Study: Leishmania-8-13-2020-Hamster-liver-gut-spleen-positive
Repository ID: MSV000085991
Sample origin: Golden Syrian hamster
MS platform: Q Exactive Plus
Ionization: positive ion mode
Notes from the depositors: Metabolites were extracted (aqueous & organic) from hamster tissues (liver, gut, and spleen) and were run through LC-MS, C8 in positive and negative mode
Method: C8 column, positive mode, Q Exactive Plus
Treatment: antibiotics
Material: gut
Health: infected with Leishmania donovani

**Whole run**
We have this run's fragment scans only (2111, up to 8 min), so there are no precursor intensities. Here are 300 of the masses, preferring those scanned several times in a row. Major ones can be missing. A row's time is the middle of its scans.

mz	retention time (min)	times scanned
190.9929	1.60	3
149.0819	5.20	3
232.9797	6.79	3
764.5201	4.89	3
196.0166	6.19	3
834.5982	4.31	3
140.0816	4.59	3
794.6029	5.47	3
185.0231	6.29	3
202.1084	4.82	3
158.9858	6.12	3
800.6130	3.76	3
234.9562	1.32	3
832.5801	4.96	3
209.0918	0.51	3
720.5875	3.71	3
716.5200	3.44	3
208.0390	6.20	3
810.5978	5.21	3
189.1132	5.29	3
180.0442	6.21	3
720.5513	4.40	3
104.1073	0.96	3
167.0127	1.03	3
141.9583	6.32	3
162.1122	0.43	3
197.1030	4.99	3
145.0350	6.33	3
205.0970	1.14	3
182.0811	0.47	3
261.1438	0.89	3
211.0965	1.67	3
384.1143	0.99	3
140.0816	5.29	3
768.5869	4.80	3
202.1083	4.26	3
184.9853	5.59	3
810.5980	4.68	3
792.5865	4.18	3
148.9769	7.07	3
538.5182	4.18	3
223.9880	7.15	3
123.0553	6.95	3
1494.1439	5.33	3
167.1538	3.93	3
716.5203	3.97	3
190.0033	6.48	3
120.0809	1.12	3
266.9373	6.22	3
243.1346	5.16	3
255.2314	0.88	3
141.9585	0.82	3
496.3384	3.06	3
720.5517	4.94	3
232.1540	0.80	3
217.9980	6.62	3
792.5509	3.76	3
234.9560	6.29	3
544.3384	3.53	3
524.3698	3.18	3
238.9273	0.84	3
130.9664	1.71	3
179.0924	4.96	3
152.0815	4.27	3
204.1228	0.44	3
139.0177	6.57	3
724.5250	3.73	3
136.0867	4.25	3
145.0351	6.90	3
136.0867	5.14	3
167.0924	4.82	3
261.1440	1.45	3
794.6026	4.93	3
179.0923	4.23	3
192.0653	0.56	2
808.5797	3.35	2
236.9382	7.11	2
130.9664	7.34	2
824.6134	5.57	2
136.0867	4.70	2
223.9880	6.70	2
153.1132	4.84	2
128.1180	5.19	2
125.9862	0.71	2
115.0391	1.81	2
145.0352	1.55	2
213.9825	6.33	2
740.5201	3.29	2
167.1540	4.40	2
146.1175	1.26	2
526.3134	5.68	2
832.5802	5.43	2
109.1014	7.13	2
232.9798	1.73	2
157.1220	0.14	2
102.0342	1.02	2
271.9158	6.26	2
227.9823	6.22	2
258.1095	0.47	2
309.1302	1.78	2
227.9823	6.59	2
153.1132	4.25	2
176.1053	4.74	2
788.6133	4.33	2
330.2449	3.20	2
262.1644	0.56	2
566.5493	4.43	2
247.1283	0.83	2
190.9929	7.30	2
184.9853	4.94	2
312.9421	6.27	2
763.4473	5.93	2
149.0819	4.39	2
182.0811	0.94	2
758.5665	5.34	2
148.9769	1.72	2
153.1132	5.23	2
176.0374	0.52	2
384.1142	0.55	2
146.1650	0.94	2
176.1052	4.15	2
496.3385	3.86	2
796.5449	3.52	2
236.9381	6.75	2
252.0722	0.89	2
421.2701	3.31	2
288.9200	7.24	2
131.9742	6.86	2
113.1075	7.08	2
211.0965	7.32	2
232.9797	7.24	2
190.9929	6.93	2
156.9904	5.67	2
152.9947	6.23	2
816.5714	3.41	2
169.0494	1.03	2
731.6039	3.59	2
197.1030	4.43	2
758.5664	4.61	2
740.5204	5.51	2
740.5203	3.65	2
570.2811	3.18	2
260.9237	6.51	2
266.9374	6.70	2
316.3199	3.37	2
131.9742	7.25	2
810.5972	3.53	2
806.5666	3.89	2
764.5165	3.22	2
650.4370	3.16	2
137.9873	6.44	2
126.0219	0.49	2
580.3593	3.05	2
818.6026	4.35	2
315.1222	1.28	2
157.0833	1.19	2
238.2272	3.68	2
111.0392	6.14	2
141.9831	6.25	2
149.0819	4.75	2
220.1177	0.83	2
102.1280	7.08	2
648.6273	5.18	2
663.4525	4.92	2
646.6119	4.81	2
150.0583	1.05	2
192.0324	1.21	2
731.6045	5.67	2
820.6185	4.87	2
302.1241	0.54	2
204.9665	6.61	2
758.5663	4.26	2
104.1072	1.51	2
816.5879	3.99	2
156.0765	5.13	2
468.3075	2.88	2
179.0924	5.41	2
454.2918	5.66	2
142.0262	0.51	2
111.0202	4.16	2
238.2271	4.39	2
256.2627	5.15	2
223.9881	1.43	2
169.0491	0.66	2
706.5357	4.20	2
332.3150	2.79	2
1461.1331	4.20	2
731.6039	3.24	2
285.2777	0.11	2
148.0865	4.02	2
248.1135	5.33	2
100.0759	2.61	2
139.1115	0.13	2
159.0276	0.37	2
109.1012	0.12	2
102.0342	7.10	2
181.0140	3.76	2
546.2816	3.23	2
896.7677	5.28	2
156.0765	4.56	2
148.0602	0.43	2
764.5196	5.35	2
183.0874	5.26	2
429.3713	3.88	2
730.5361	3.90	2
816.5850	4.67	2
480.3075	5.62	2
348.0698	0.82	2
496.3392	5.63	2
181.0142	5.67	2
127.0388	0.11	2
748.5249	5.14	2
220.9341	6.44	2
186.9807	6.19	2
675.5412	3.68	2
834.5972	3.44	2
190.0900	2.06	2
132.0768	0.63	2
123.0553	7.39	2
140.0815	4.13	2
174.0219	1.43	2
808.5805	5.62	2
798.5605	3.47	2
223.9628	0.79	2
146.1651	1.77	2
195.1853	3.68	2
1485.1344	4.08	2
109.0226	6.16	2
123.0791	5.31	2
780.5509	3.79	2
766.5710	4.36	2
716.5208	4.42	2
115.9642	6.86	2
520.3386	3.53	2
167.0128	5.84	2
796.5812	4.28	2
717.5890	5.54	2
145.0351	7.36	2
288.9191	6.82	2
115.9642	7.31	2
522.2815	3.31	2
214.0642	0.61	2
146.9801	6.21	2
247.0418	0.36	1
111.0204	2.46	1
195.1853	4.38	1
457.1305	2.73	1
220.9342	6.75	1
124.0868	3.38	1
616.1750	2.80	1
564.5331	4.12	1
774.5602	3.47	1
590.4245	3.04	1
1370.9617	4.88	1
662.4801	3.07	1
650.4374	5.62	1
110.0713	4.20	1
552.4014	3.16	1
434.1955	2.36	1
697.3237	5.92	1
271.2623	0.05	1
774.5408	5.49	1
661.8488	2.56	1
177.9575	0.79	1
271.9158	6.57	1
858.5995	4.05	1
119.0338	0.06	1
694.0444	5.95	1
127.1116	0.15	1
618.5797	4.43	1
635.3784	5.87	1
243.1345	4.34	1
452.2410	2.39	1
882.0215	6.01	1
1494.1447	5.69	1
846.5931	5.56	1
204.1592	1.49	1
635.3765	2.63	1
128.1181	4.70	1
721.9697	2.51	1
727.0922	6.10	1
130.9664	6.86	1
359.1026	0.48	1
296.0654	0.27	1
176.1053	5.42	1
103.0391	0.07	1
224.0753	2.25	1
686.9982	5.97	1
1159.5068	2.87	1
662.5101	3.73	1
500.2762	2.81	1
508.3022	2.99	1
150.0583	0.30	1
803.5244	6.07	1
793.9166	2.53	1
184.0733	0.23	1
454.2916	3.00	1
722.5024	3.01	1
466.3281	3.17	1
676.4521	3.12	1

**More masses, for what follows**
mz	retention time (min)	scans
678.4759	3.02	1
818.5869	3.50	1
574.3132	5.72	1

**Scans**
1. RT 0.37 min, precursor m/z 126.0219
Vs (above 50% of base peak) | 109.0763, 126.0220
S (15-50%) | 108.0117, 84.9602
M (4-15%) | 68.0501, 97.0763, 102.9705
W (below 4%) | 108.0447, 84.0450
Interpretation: Taurine, NCCS(=O)(=O)O; C2H7NO3S, [M+H]+. No standard was run.

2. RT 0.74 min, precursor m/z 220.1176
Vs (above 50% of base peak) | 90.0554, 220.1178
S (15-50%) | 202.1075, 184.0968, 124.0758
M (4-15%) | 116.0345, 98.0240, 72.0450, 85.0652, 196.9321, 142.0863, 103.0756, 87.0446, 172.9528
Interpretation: Level 2: pantothenic acid | C9H17NO5 | [M+H]+ | CC(C)(CO)C(O)C(=O)NCCC(=O)O.
Fragment ions:
  220.1178 = C9H18NO5+ precursor
  202.1075 = C9H16NO4+
  184.0968 = C9H14NO3+
  142.0863 = C7H12NO2+
  124.0758 = C7H10NO+
  116.0345 = C4H6NO3+ from *C(=O)NCCC(=O)O
  103.0756 = C5H11O2+ from *C(O)C(C)(C)CO
  98.0240 = C4H4NO2+
  90.0554 = C3H8NO2+
  85.0652 = C5H9O+
  72.0450 = C3H6NO+

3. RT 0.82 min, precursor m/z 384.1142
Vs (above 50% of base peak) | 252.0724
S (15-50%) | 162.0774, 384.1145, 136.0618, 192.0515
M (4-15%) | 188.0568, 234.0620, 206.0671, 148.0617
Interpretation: C14H17N5O8, seen as [M+H]+. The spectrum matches S-N6-succinyladenosine, O=C(O)CC(Nc1ncnc2c1ncn2C1OC(CO)C(O)C1O)C(=O)O (MSI level 2).

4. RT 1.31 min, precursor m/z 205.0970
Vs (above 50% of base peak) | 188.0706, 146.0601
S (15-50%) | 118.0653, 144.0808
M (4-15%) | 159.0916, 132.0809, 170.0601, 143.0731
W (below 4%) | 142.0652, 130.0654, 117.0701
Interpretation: C11H12N2O2, seen as [M+H]+. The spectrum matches Tryptophan, NC(Cc1c[nH]c2ccccc12)C(=O)O (MSI level 2). The spectrum does not separate it from O=C(O)CNCc1c[nH]c2ccccc12.
Fragment ions:
  188.0706 = C11H10NO2+
  170.0601 = C11H8NO+
  159.0916 = C10H11N2+
  146.0601 = C9H8NO+
  144.0808 = C10H10N+
  142.0652 = C10H8N+
  132.0809 = C9H10N+
  130.0654 = C9H8N+
  118.0653 = C8H8N+
  117.0701 = C9H9+

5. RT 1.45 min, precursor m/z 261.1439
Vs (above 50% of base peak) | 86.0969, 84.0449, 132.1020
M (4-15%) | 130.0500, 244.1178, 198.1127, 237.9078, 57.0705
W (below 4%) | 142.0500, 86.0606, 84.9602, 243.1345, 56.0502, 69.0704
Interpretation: gamma-Glutamylleucine, C11H20N2O5, [M+H]+, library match (level 2). SMILES CC(C)CC(N=C(O)CCC(N)C(=O)O)C(=O)O Stereochemistry is not determined. Class: Carboxylic acids and derivatives.
Fragment ions:
  244.1178 = C11H18NO5+
  243.1345 = C11H19N2O4+
  198.1127 = C10H16NO3+
  142.0500 = C6H8NO3+
  132.1020 = C6H14NO2+
  130.0500 = C5H8NO3+
  86.0969 = C5H12N+
  86.0606 = C4H8NO+
  84.0449 = C4H6NO+
  56.0502 = C3H6N+

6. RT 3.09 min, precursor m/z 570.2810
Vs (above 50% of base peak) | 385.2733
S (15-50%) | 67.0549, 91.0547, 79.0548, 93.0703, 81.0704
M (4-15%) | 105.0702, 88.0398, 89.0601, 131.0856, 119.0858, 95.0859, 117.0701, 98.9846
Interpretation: Tentative: LPS 22:6 (C28H44NO9P, [M+H]+).
Fragment ions:
  131.0856 = C10H11+
  119.0858 = C9H11+
  117.0701 = C9H9+
  105.0702 = C8H9+
  98.9846 = H4O4P+
  95.0859 = C7H11+
  93.0703 = C7H9+
  91.0547 = C7H7+

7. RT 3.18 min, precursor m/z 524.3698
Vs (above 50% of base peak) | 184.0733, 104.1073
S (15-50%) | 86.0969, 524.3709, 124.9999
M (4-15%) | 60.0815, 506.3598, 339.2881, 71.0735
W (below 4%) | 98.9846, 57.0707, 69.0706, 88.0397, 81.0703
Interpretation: lysophosphatidylcholine; LPC 18:0; C26H54NO7P; [M+H]+.
Fragment ions:
  524.3709 = C26H55NO7P+ precursor
  506.3598 = C26H53NO6P+
  184.0733 = C5H15NO4P+
  124.9999 = C2H6O4P+
  104.1073 = C5H14NO+
  86.0969 = C5H12N+
  60.0815 = C3H10N+

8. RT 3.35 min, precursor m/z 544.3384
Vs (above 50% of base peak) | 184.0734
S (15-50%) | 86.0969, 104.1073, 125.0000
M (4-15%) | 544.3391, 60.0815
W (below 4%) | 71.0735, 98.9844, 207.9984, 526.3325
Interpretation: Lipid: LPC 20:4 (C28H50NO7P, [M+H]+).
Fragment ions:
  544.3391 = C28H51NO7P+ precursor
  184.0734 = C5H15NO4P+
  125.0000 = C2H6O4P+
  104.1073 = C5H14NO+
  86.0969 = C5H12N+
  60.0815 = C3H10N+

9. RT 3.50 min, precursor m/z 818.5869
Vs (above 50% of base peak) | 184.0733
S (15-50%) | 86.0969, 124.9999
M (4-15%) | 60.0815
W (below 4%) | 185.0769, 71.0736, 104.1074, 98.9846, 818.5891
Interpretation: Tentatively the lipid PC 36:2;O2 (C44H84NO10P, [M+H]+).
Fragment ions:
  818.5891 = C44H85NO10P+ precursor
  184.0733 = C5H15NO4P+
  124.9999 = C2H6O4P+
  86.0969 = C5H12N+
  60.0815 = C3H10N+

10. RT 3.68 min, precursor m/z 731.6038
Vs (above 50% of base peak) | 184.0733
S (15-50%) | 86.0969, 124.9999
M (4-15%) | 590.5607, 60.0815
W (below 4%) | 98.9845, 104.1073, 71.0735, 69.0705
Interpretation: Level 3: SM 36:1;O2 | C41H83N2O6P | [M+H]+.
Fragment ions:
  184.0733 = C5H15NO4P+
  124.9999 = C2H6O4P+
  86.0969 = C5H12N+
  60.0815 = C3H10N+

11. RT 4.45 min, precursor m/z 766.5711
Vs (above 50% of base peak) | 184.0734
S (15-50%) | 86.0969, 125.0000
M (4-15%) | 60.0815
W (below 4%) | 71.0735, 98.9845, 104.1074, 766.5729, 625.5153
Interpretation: Level 3: PC O-36:5 | C44H80NO7P | [M+H]+.
Fragment ions:
  766.5729 = C44H81NO7P+ precursor
  184.0734 = C5H15NO4P+
  125.0000 = C2H6O4P+
  86.0969 = C5H12N+
  60.0815 = C3H10N+

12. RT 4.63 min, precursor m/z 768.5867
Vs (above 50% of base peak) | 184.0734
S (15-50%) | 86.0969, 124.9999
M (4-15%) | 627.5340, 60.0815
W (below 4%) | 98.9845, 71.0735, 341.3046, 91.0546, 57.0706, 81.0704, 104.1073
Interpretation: ether phosphatidylcholine; PC O-36:4; C44H82NO7P; [M+H]+.
Fragment ions:
  627.5340 = C41H71O4+
  184.0734 = C5H15NO4P+
  124.9999 = C2H6O4P+
  86.0969 = C5H12N+
  60.0815 = C3H10N+

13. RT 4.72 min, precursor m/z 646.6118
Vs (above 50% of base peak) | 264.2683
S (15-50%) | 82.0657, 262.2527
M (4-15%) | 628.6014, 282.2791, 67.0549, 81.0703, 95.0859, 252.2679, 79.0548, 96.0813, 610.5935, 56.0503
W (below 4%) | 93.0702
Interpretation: The fragments point to ceramide: Cer 18:1;O2/24:2, C42H79NO3, [M+H]+.
Fragment ions:
  628.6014 = C42H78NO2+
  610.5935 = C42H76NO+
  282.2791 = C18H36NO+
  264.2683 = C18H34N+
  262.2527 = C18H32N+
  96.0813 = C6H10N+
  95.0859 = C7H11+
  82.0657 = C5H8N+
  81.0703 = C6H9+
  79.0548 = C6H7+
  67.0549 = C5H7+
  56.0503 = C3H6N+

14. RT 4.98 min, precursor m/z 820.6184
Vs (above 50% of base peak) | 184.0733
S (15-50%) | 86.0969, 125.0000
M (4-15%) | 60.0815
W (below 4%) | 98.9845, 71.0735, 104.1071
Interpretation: Level 3: PC O-40:6 | C48H86NO7P | [M+H]+.
Fragment ions:
  184.0733 = C5H15NO4P+
  125.0000 = C2H6O4P+
  86.0969 = C5H12N+
  60.0815 = C3H10N+

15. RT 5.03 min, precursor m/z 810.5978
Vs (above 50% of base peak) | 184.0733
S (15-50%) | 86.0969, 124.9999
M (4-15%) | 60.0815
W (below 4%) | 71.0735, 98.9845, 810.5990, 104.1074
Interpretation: [M+H]+ of PC 38:4, C46H84NO8P (rule-based lipid annotation).
Fragment ions:
  810.5990 = C46H85NO8P+ precursor
  184.0733 = C5H15NO4P+
  124.9999 = C2H6O4P+
  86.0969 = C5H12N+
  60.0815 = C3H10N+

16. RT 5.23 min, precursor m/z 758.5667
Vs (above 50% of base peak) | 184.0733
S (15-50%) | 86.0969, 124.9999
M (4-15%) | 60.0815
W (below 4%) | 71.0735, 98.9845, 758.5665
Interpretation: [M+H]+ of PC 34:2, C42H80NO8P (rule-based lipid annotation).
Fragment ions:
  758.5665 = C42H81NO8P+ precursor
  184.0733 = C5H15NO4P+
  124.9999 = C2H6O4P+
  86.0969 = C5H12N+
  60.0815 = C3H10N+

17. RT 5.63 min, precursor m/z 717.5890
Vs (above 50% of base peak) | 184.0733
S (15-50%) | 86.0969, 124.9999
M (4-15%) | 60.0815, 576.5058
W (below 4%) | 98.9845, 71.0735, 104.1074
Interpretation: Lipid: SM 35:1;O2 (C40H81N2O6P, [M+H]+).
Fragment ions:
  184.0733 = C5H15NO4P+
  124.9999 = C2H6O4P+
  86.0969 = C5H12N+
  60.0815 = C3H10N+

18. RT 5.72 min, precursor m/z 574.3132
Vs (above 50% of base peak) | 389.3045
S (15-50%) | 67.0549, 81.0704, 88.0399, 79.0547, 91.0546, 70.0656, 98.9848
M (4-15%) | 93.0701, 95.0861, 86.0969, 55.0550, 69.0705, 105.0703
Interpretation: Probably LPS 22:4, C28H48NO9P, as [M+H]+.
Fragment ions:
  389.3045 = C25H41O3+
  105.0703 = C8H9+
  98.9848 = H4O4P+
  95.0861 = C7H11+
  93.0701 = C7H9+
  91.0546 = C7H7+
  88.0399 = C3H6NO2+
  86.0969 = C5H12N+
  81.0704 = C6H9+
  79.0547 = C6H7+
  70.0656 = C4H8N+
  69.0705 = C5H9+
  67.0549 = C5H7+
  55.0550 = C4H7+

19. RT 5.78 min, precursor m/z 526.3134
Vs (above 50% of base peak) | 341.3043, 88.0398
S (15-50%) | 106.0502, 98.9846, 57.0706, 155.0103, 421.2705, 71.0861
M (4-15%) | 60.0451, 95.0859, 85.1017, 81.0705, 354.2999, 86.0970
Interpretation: [M+H]+ of LPS 18:0, C24H48NO9P.
Fragment ions:
  421.2705 = C21H42O6P+
  354.2999 = C21H40NO3+
  341.3043 = C21H41O3+
  155.0103 = C3H8O5P+
  106.0502 = C3H8NO3+
  98.9846 = H4O4P+
  95.0859 = C7H11+
  88.0398 = C3H6NO2+
  86.0970 = C5H12N+
  85.1017 = C6H13+
  81.0705 = C6H9+
  71.0861 = C5H11+
  60.0451 = C2H6NO+
  57.0706 = C4H9+

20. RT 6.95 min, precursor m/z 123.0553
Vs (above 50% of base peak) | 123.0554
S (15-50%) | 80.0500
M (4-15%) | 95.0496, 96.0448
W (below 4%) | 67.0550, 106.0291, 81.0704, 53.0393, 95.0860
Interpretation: Tentatively Nicotinamide, NC(=O)c1cccnc1 or a related isomer (C6H6N2O, [M+H]+). Likely class: Pyridines and derivatives.
Fragment ions:
  123.0554 = C6H7N2O+ precursor
  106.0291 = C6H4NO+
  96.0448 = C5H6NO+
  80.0500 = C5H6N+
  67.0550 = C5H7+
  53.0393 = C4H5+
Candidates for C6H6N2O [M+H]+, with the chance of each:
  41% Nicotinamide, NC(=O)c1cccnc1
  59% other

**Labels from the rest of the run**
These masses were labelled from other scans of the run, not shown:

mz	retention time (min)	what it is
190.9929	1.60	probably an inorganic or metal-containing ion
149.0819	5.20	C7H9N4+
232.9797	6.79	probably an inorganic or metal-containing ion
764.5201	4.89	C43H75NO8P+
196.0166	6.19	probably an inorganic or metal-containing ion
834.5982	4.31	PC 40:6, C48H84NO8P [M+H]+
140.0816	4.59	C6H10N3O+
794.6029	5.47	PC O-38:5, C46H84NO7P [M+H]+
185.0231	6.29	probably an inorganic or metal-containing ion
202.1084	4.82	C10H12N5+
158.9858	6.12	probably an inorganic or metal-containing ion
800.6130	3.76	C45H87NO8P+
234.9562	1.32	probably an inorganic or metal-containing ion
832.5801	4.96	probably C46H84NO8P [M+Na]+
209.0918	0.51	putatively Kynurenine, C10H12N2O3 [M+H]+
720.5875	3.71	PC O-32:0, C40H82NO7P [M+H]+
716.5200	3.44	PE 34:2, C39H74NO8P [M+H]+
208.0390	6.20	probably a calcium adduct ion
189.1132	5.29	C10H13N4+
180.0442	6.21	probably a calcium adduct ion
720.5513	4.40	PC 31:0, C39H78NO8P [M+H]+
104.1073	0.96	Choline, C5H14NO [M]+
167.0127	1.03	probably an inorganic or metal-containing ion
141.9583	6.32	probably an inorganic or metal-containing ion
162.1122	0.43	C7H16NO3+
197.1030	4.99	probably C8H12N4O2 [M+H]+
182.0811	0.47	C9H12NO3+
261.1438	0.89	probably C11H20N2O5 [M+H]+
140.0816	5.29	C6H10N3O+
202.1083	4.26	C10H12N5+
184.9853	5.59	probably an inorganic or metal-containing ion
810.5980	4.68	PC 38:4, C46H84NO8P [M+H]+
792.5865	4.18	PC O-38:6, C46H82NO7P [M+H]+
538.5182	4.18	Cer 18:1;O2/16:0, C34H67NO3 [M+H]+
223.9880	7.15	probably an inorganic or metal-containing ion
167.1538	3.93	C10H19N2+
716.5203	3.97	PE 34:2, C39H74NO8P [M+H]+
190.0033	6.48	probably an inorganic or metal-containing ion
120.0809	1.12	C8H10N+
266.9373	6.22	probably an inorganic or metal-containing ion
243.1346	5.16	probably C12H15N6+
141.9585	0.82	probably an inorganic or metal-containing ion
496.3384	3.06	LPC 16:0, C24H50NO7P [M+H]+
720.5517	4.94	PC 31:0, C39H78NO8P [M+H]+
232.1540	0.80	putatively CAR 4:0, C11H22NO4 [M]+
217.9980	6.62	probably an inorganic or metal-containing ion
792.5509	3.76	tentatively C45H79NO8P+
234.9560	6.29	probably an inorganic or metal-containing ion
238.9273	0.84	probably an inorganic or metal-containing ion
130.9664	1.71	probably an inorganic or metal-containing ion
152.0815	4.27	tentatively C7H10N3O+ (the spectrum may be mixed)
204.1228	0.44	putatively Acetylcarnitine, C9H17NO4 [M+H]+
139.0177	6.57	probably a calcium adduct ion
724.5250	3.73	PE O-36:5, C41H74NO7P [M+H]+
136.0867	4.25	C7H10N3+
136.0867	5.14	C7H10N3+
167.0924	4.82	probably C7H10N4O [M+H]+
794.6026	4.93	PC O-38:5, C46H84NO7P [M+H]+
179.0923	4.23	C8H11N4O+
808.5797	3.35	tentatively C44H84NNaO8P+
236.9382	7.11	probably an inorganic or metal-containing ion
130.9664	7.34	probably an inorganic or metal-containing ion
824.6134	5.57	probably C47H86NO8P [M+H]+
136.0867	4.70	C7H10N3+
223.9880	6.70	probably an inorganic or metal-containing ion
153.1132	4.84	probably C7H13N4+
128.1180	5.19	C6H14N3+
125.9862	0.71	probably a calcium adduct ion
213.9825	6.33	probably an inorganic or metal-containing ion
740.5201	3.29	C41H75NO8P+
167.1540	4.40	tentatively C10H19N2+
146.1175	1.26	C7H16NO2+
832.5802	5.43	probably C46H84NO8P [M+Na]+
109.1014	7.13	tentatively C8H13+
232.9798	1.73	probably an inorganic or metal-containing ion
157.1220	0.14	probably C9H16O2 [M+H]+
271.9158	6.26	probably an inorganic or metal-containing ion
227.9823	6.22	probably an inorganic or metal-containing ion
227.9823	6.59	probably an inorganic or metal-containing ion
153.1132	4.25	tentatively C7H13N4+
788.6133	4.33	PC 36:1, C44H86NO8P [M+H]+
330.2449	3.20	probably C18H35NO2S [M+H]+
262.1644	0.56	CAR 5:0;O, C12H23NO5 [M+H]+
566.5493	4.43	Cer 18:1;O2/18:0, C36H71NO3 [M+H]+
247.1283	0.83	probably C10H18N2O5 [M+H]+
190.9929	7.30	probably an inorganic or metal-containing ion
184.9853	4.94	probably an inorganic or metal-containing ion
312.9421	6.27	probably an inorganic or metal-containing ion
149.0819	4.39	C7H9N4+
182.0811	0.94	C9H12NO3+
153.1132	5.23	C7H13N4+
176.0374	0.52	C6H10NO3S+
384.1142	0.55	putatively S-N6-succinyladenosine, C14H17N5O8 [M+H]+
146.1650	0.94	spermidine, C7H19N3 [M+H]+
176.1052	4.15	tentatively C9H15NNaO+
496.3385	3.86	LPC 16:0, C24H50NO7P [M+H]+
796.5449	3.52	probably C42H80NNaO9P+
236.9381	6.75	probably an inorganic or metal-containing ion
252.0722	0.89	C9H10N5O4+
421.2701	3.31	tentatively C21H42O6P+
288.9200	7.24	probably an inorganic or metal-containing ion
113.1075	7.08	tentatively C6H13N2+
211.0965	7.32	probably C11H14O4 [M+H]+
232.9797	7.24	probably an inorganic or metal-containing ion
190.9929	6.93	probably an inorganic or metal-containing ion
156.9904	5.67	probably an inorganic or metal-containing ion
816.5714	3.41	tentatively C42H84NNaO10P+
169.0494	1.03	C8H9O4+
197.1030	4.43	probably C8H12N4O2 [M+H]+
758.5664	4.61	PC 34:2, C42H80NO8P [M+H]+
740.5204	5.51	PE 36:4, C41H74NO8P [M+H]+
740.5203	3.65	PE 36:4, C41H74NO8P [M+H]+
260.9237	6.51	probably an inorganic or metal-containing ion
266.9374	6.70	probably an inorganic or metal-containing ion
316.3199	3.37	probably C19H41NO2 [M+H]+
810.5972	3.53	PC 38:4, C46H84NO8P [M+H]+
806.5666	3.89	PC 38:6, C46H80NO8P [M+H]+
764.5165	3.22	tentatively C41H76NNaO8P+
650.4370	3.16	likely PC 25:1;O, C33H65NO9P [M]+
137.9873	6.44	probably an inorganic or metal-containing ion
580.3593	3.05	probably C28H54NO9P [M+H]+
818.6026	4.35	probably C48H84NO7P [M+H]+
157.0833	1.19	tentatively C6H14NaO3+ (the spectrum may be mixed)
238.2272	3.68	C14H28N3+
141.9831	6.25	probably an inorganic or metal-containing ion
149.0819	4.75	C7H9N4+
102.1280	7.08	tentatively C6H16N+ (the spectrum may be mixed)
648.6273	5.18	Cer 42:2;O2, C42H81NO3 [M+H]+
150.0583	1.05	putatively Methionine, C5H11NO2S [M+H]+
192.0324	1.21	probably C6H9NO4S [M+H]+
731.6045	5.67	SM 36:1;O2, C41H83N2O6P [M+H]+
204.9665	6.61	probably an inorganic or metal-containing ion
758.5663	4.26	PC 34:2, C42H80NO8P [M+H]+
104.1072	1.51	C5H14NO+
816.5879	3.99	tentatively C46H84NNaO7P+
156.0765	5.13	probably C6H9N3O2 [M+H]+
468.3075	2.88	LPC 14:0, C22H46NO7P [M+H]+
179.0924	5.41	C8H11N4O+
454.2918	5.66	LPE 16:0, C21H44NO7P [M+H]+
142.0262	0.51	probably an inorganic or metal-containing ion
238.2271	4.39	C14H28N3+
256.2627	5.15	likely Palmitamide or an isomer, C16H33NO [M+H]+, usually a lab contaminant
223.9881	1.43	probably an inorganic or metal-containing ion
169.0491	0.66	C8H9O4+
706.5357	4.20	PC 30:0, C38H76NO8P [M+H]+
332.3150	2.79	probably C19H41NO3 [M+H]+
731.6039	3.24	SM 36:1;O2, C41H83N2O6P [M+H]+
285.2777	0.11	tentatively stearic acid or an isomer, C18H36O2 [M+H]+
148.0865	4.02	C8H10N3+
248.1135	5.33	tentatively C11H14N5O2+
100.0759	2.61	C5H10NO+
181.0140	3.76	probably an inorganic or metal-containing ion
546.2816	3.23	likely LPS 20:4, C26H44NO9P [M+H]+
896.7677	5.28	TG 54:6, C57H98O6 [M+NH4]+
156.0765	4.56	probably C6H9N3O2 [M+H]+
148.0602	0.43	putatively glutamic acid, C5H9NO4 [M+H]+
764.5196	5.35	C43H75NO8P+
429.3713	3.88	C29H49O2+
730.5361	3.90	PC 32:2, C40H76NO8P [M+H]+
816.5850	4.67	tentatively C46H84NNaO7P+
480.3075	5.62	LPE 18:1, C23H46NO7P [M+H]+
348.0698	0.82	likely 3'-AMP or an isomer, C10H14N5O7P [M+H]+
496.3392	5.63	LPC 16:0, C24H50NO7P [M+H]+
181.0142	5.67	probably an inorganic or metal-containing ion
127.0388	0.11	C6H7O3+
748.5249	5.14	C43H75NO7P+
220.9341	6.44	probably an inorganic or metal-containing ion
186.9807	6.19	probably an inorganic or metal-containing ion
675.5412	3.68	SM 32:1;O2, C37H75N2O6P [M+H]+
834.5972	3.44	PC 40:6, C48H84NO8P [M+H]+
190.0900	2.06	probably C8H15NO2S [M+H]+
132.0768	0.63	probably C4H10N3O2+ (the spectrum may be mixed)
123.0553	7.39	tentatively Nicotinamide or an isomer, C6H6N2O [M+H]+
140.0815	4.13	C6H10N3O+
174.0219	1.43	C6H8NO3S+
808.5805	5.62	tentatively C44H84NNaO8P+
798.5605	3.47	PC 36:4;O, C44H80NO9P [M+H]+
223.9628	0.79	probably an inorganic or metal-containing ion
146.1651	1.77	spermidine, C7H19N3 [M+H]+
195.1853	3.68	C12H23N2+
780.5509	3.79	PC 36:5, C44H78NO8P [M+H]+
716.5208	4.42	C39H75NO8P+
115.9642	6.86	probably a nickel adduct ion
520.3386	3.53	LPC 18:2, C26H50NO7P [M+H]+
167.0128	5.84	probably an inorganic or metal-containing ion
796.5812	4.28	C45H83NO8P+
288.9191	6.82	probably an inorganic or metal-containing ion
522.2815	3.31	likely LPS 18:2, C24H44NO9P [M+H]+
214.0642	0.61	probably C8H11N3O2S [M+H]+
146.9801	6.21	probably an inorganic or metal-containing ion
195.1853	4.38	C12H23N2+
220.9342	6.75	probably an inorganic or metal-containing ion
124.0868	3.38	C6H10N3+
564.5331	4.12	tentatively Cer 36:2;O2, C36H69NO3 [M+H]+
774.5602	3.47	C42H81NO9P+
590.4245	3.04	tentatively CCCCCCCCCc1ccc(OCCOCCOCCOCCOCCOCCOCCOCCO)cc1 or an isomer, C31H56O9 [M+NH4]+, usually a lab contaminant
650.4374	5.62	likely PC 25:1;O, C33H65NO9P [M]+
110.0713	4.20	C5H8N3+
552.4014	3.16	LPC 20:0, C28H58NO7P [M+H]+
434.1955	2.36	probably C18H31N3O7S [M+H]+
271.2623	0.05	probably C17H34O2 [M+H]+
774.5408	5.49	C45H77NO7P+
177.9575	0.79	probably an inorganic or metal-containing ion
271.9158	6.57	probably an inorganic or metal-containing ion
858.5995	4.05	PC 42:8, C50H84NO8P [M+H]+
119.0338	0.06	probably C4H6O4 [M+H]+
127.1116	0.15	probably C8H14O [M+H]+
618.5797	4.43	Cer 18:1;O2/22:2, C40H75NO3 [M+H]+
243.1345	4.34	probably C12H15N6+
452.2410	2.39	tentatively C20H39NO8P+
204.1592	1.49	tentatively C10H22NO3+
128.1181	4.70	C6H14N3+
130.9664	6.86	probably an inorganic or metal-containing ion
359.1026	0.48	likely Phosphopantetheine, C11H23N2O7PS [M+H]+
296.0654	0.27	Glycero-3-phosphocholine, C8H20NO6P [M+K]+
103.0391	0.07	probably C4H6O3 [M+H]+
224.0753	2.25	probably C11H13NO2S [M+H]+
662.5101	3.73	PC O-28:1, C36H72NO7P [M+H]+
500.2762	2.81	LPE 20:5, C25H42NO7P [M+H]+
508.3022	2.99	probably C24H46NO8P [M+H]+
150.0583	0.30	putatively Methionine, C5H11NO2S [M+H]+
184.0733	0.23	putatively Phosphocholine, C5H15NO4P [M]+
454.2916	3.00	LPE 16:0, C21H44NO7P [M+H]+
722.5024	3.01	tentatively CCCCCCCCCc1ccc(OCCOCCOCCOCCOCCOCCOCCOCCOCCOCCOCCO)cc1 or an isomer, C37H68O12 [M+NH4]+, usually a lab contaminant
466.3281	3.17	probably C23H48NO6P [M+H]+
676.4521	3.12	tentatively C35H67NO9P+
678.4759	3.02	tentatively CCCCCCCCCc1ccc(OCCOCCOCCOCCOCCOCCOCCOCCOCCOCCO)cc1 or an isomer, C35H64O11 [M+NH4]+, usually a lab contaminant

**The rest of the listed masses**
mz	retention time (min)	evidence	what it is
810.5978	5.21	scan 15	PC 38:4, C46H84NO8P [M+H]+
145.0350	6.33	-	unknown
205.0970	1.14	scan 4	putatively Tryptophan or an isomer, C11H12N2O2 [M+H]+
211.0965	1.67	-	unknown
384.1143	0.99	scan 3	putatively S-N6-succinyladenosine, C14H17N5O8 [M+H]+
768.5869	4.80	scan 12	PC O-36:4, C44H82NO7P [M+H]+
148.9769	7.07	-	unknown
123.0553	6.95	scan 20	tentatively Nicotinamide or an isomer, C6H6N2O [M+H]+
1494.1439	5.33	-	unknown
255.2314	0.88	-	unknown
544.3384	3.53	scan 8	LPC 20:4, C28H50NO7P [M+H]+
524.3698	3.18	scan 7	LPC 18:0, C26H54NO7P [M+H]+
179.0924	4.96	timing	probably [M+H-H2O]+ of the molecule that gives 197.1030 (C8H12N4O2)
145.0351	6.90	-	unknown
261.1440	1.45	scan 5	putatively gamma-Glutamylleucine or an isomer, C11H20N2O5 [M+H]+
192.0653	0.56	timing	probably [M+H-NH3]+ of the molecule that gives 209.0918 (putatively Kynurenine)
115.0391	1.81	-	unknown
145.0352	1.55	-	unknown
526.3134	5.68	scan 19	LPS 18:0, C24H48NO9P [M+H]+
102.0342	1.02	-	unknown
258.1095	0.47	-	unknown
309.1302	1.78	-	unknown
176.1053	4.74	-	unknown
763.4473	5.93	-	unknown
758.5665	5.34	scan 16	PC 34:2, C42H80NO8P [M+H]+
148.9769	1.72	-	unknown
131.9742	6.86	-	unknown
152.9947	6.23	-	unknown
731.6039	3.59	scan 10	SM 36:1;O2, C41H83N2O6P [M+H]+
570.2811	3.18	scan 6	tentatively LPS 22:6 or an isomer, C28H44NO9P [M+H]+
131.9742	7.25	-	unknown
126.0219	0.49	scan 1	likely Taurine, C2H7NO3S [M+H]+
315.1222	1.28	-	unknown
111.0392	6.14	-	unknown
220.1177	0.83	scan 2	putatively pantothenic acid, C9H17NO5 [M+H]+
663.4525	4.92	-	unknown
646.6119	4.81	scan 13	Cer 18:1;O2/24:2, C42H79NO3 [M+H]+
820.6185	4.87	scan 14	PC O-40:6, C48H86NO7P [M+H]+
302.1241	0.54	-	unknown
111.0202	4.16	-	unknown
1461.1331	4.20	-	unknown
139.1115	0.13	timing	probably [M+H-H2O]+ of the molecule that gives 157.1220 (C9H16O2)
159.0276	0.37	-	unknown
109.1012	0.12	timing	probably [M+H-H2O]+ of the molecule that gives 127.1116 (C8H14O)
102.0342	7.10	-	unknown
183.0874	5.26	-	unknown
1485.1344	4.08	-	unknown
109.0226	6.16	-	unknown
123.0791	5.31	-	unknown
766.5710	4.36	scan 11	PC O-36:5, C44H80NO7P [M+H]+
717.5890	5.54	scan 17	SM 35:1;O2, C40H81N2O6P [M+H]+
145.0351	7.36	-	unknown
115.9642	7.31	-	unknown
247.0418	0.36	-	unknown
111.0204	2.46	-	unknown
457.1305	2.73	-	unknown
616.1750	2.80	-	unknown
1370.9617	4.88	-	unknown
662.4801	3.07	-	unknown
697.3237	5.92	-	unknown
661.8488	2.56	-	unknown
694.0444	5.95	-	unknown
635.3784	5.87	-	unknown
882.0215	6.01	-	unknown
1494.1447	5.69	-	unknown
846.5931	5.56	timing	probably [M+Na]+ of the molecule that gives 824.6134 (C47H86NO8P)
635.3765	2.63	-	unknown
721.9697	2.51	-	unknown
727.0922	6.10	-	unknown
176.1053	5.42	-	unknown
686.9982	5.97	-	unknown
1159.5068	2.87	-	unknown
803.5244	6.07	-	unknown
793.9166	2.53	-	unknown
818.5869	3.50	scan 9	tentatively PC 36:2;O2, C44H84NO10P [M+H]+
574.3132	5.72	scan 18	likely LPS 22:4, C28H48NO9P [M+H]+

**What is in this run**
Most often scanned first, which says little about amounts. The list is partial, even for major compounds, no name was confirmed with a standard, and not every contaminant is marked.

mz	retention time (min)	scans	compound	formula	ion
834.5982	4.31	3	PC 40:6	C48H84NO8P	[M+H]+
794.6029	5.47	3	PC O-38:5	C46H84NO7P	[M+H]+
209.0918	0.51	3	putatively Kynurenine	C10H12N2O3	[M+H]+
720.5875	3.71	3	PC O-32:0	C40H82NO7P	[M+H]+
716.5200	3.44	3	PE 34:2	C39H74NO8P	[M+H]+
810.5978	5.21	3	PC 38:4	C46H84NO8P	[M+H]+
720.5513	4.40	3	PC 31:0	C39H78NO8P	[M+H]+
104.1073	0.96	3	Choline	C5H14NO	[M]+
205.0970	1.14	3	putatively Tryptophan or an isomer	C11H12N2O2	[M+H]+
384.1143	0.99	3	putatively S-N6-succinyladenosine	C14H17N5O8	[M+H]+
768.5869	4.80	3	PC O-36:4	C44H82NO7P	[M+H]+
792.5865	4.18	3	PC O-38:6	C46H82NO7P	[M+H]+
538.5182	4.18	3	Cer 18:1;O2/16:0	C34H67NO3	[M+H]+
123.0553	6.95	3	tentatively Nicotinamide or an isomer	C6H6N2O	[M+H]+
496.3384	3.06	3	LPC 16:0	C24H50NO7P	[M+H]+
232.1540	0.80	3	putatively CAR 4:0	C11H22NO4	[M]+
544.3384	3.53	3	LPC 20:4	C28H50NO7P	[M+H]+
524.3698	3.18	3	LPC 18:0	C26H54NO7P	[M+H]+
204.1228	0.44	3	putatively Acetylcarnitine	C9H17NO4	[M+H]+
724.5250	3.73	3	PE O-36:5	C41H74NO7P	[M+H]+
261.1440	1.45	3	putatively gamma-Glutamylleucine or an isomer	C11H20N2O5	[M+H]+
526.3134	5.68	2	LPS 18:0	C24H48NO9P	[M+H]+
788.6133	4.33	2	PC 36:1	C44H86NO8P	[M+H]+
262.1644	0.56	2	CAR 5:0;O	C12H23NO5	[M+H]+
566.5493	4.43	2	Cer 18:1;O2/18:0	C36H71NO3	[M+H]+
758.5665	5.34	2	PC 34:2	C42H80NO8P	[M+H]+
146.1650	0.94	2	spermidine	C7H19N3	[M+H]+
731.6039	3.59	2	SM 36:1;O2	C41H83N2O6P	[M+H]+
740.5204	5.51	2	PE 36:4	C41H74NO8P	[M+H]+
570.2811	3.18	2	tentatively LPS 22:6 or an isomer	C28H44NO9P	[M+H]+
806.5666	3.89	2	PC 38:6	C46H80NO8P	[M+H]+
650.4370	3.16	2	likely PC 25:1;O	C33H65NO9P	[M]+
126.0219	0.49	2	likely Taurine	C2H7NO3S	[M+H]+
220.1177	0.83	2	putatively pantothenic acid	C9H17NO5	[M+H]+
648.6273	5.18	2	Cer 42:2;O2	C42H81NO3	[M+H]+
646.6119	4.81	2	Cer 18:1;O2/24:2	C42H79NO3	[M+H]+
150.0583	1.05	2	putatively Methionine	C5H11NO2S	[M+H]+
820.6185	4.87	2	PC O-40:6	C48H86NO7P	[M+H]+
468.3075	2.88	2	LPC 14:0	C22H46NO7P	[M+H]+
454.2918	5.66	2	LPE 16:0	C21H44NO7P	[M+H]+
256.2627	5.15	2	likely Palmitamide or an isomer, usually a lab contaminant	C16H33NO	[M+H]+
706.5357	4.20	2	PC 30:0	C38H76NO8P	[M+H]+
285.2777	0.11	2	tentatively stearic acid or an isomer	C18H36O2	[M+H]+
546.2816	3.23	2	likely LPS 20:4	C26H44NO9P	[M+H]+
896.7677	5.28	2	TG 54:6	C57H98O6	[M+NH4]+
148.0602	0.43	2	putatively glutamic acid	C5H9NO4	[M+H]+
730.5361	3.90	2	PC 32:2	C40H76NO8P	[M+H]+
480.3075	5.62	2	LPE 18:1	C23H46NO7P	[M+H]+
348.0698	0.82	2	likely 3'-AMP or an isomer	C10H14N5O7P	[M+H]+
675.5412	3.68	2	SM 32:1;O2	C37H75N2O6P	[M+H]+
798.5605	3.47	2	PC 36:4;O	C44H80NO9P	[M+H]+
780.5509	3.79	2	PC 36:5	C44H78NO8P	[M+H]+
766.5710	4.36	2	PC O-36:5	C44H80NO7P	[M+H]+
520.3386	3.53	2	LPC 18:2	C26H50NO7P	[M+H]+
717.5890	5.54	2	SM 35:1;O2	C40H81N2O6P	[M+H]+
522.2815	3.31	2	likely LPS 18:2	C24H44NO9P	[M+H]+
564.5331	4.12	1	tentatively Cer 36:2;O2	C36H69NO3	[M+H]+
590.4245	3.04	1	tentatively CCCCCCCCCc1ccc(OCCOCCOCCOCCOCCOCCOCCOCCO)cc1 or an isomer, usually a lab contaminant	C31H56O9	[M+NH4]+
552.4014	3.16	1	LPC 20:0	C28H58NO7P	[M+H]+
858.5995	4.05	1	PC 42:8	C50H84NO8P	[M+H]+
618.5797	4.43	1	Cer 18:1;O2/22:2	C40H75NO3	[M+H]+
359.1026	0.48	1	likely Phosphopantetheine	C11H23N2O7PS	[M+H]+
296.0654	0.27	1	Glycero-3-phosphocholine	C8H20NO6P	[M+K]+
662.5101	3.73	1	PC O-28:1	C36H72NO7P	[M+H]+
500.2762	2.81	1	LPE 20:5	C25H42NO7P	[M+H]+
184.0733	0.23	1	putatively Phosphocholine	C5H15NO4P	[M]+
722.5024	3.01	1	tentatively CCCCCCCCCc1ccc(OCCOCCOCCOCCOCCOCCOCCOCCOCCOCCOCCO)cc1 or an isomer, usually a lab contaminant	C37H68O12	[M+NH4]+
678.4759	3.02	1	tentatively CCCCCCCCCc1ccc(OCCOCCOCCOCCOCCOCCOCCOCCOCCOCCO)cc1 or an isomer, usually a lab contaminant	C35H64O11	[M+NH4]+
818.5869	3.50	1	tentatively PC 36:2;O2	C44H84NO10P	[M+H]+
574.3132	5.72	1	likely LPS 22:4	C28H48NO9P	[M+H]+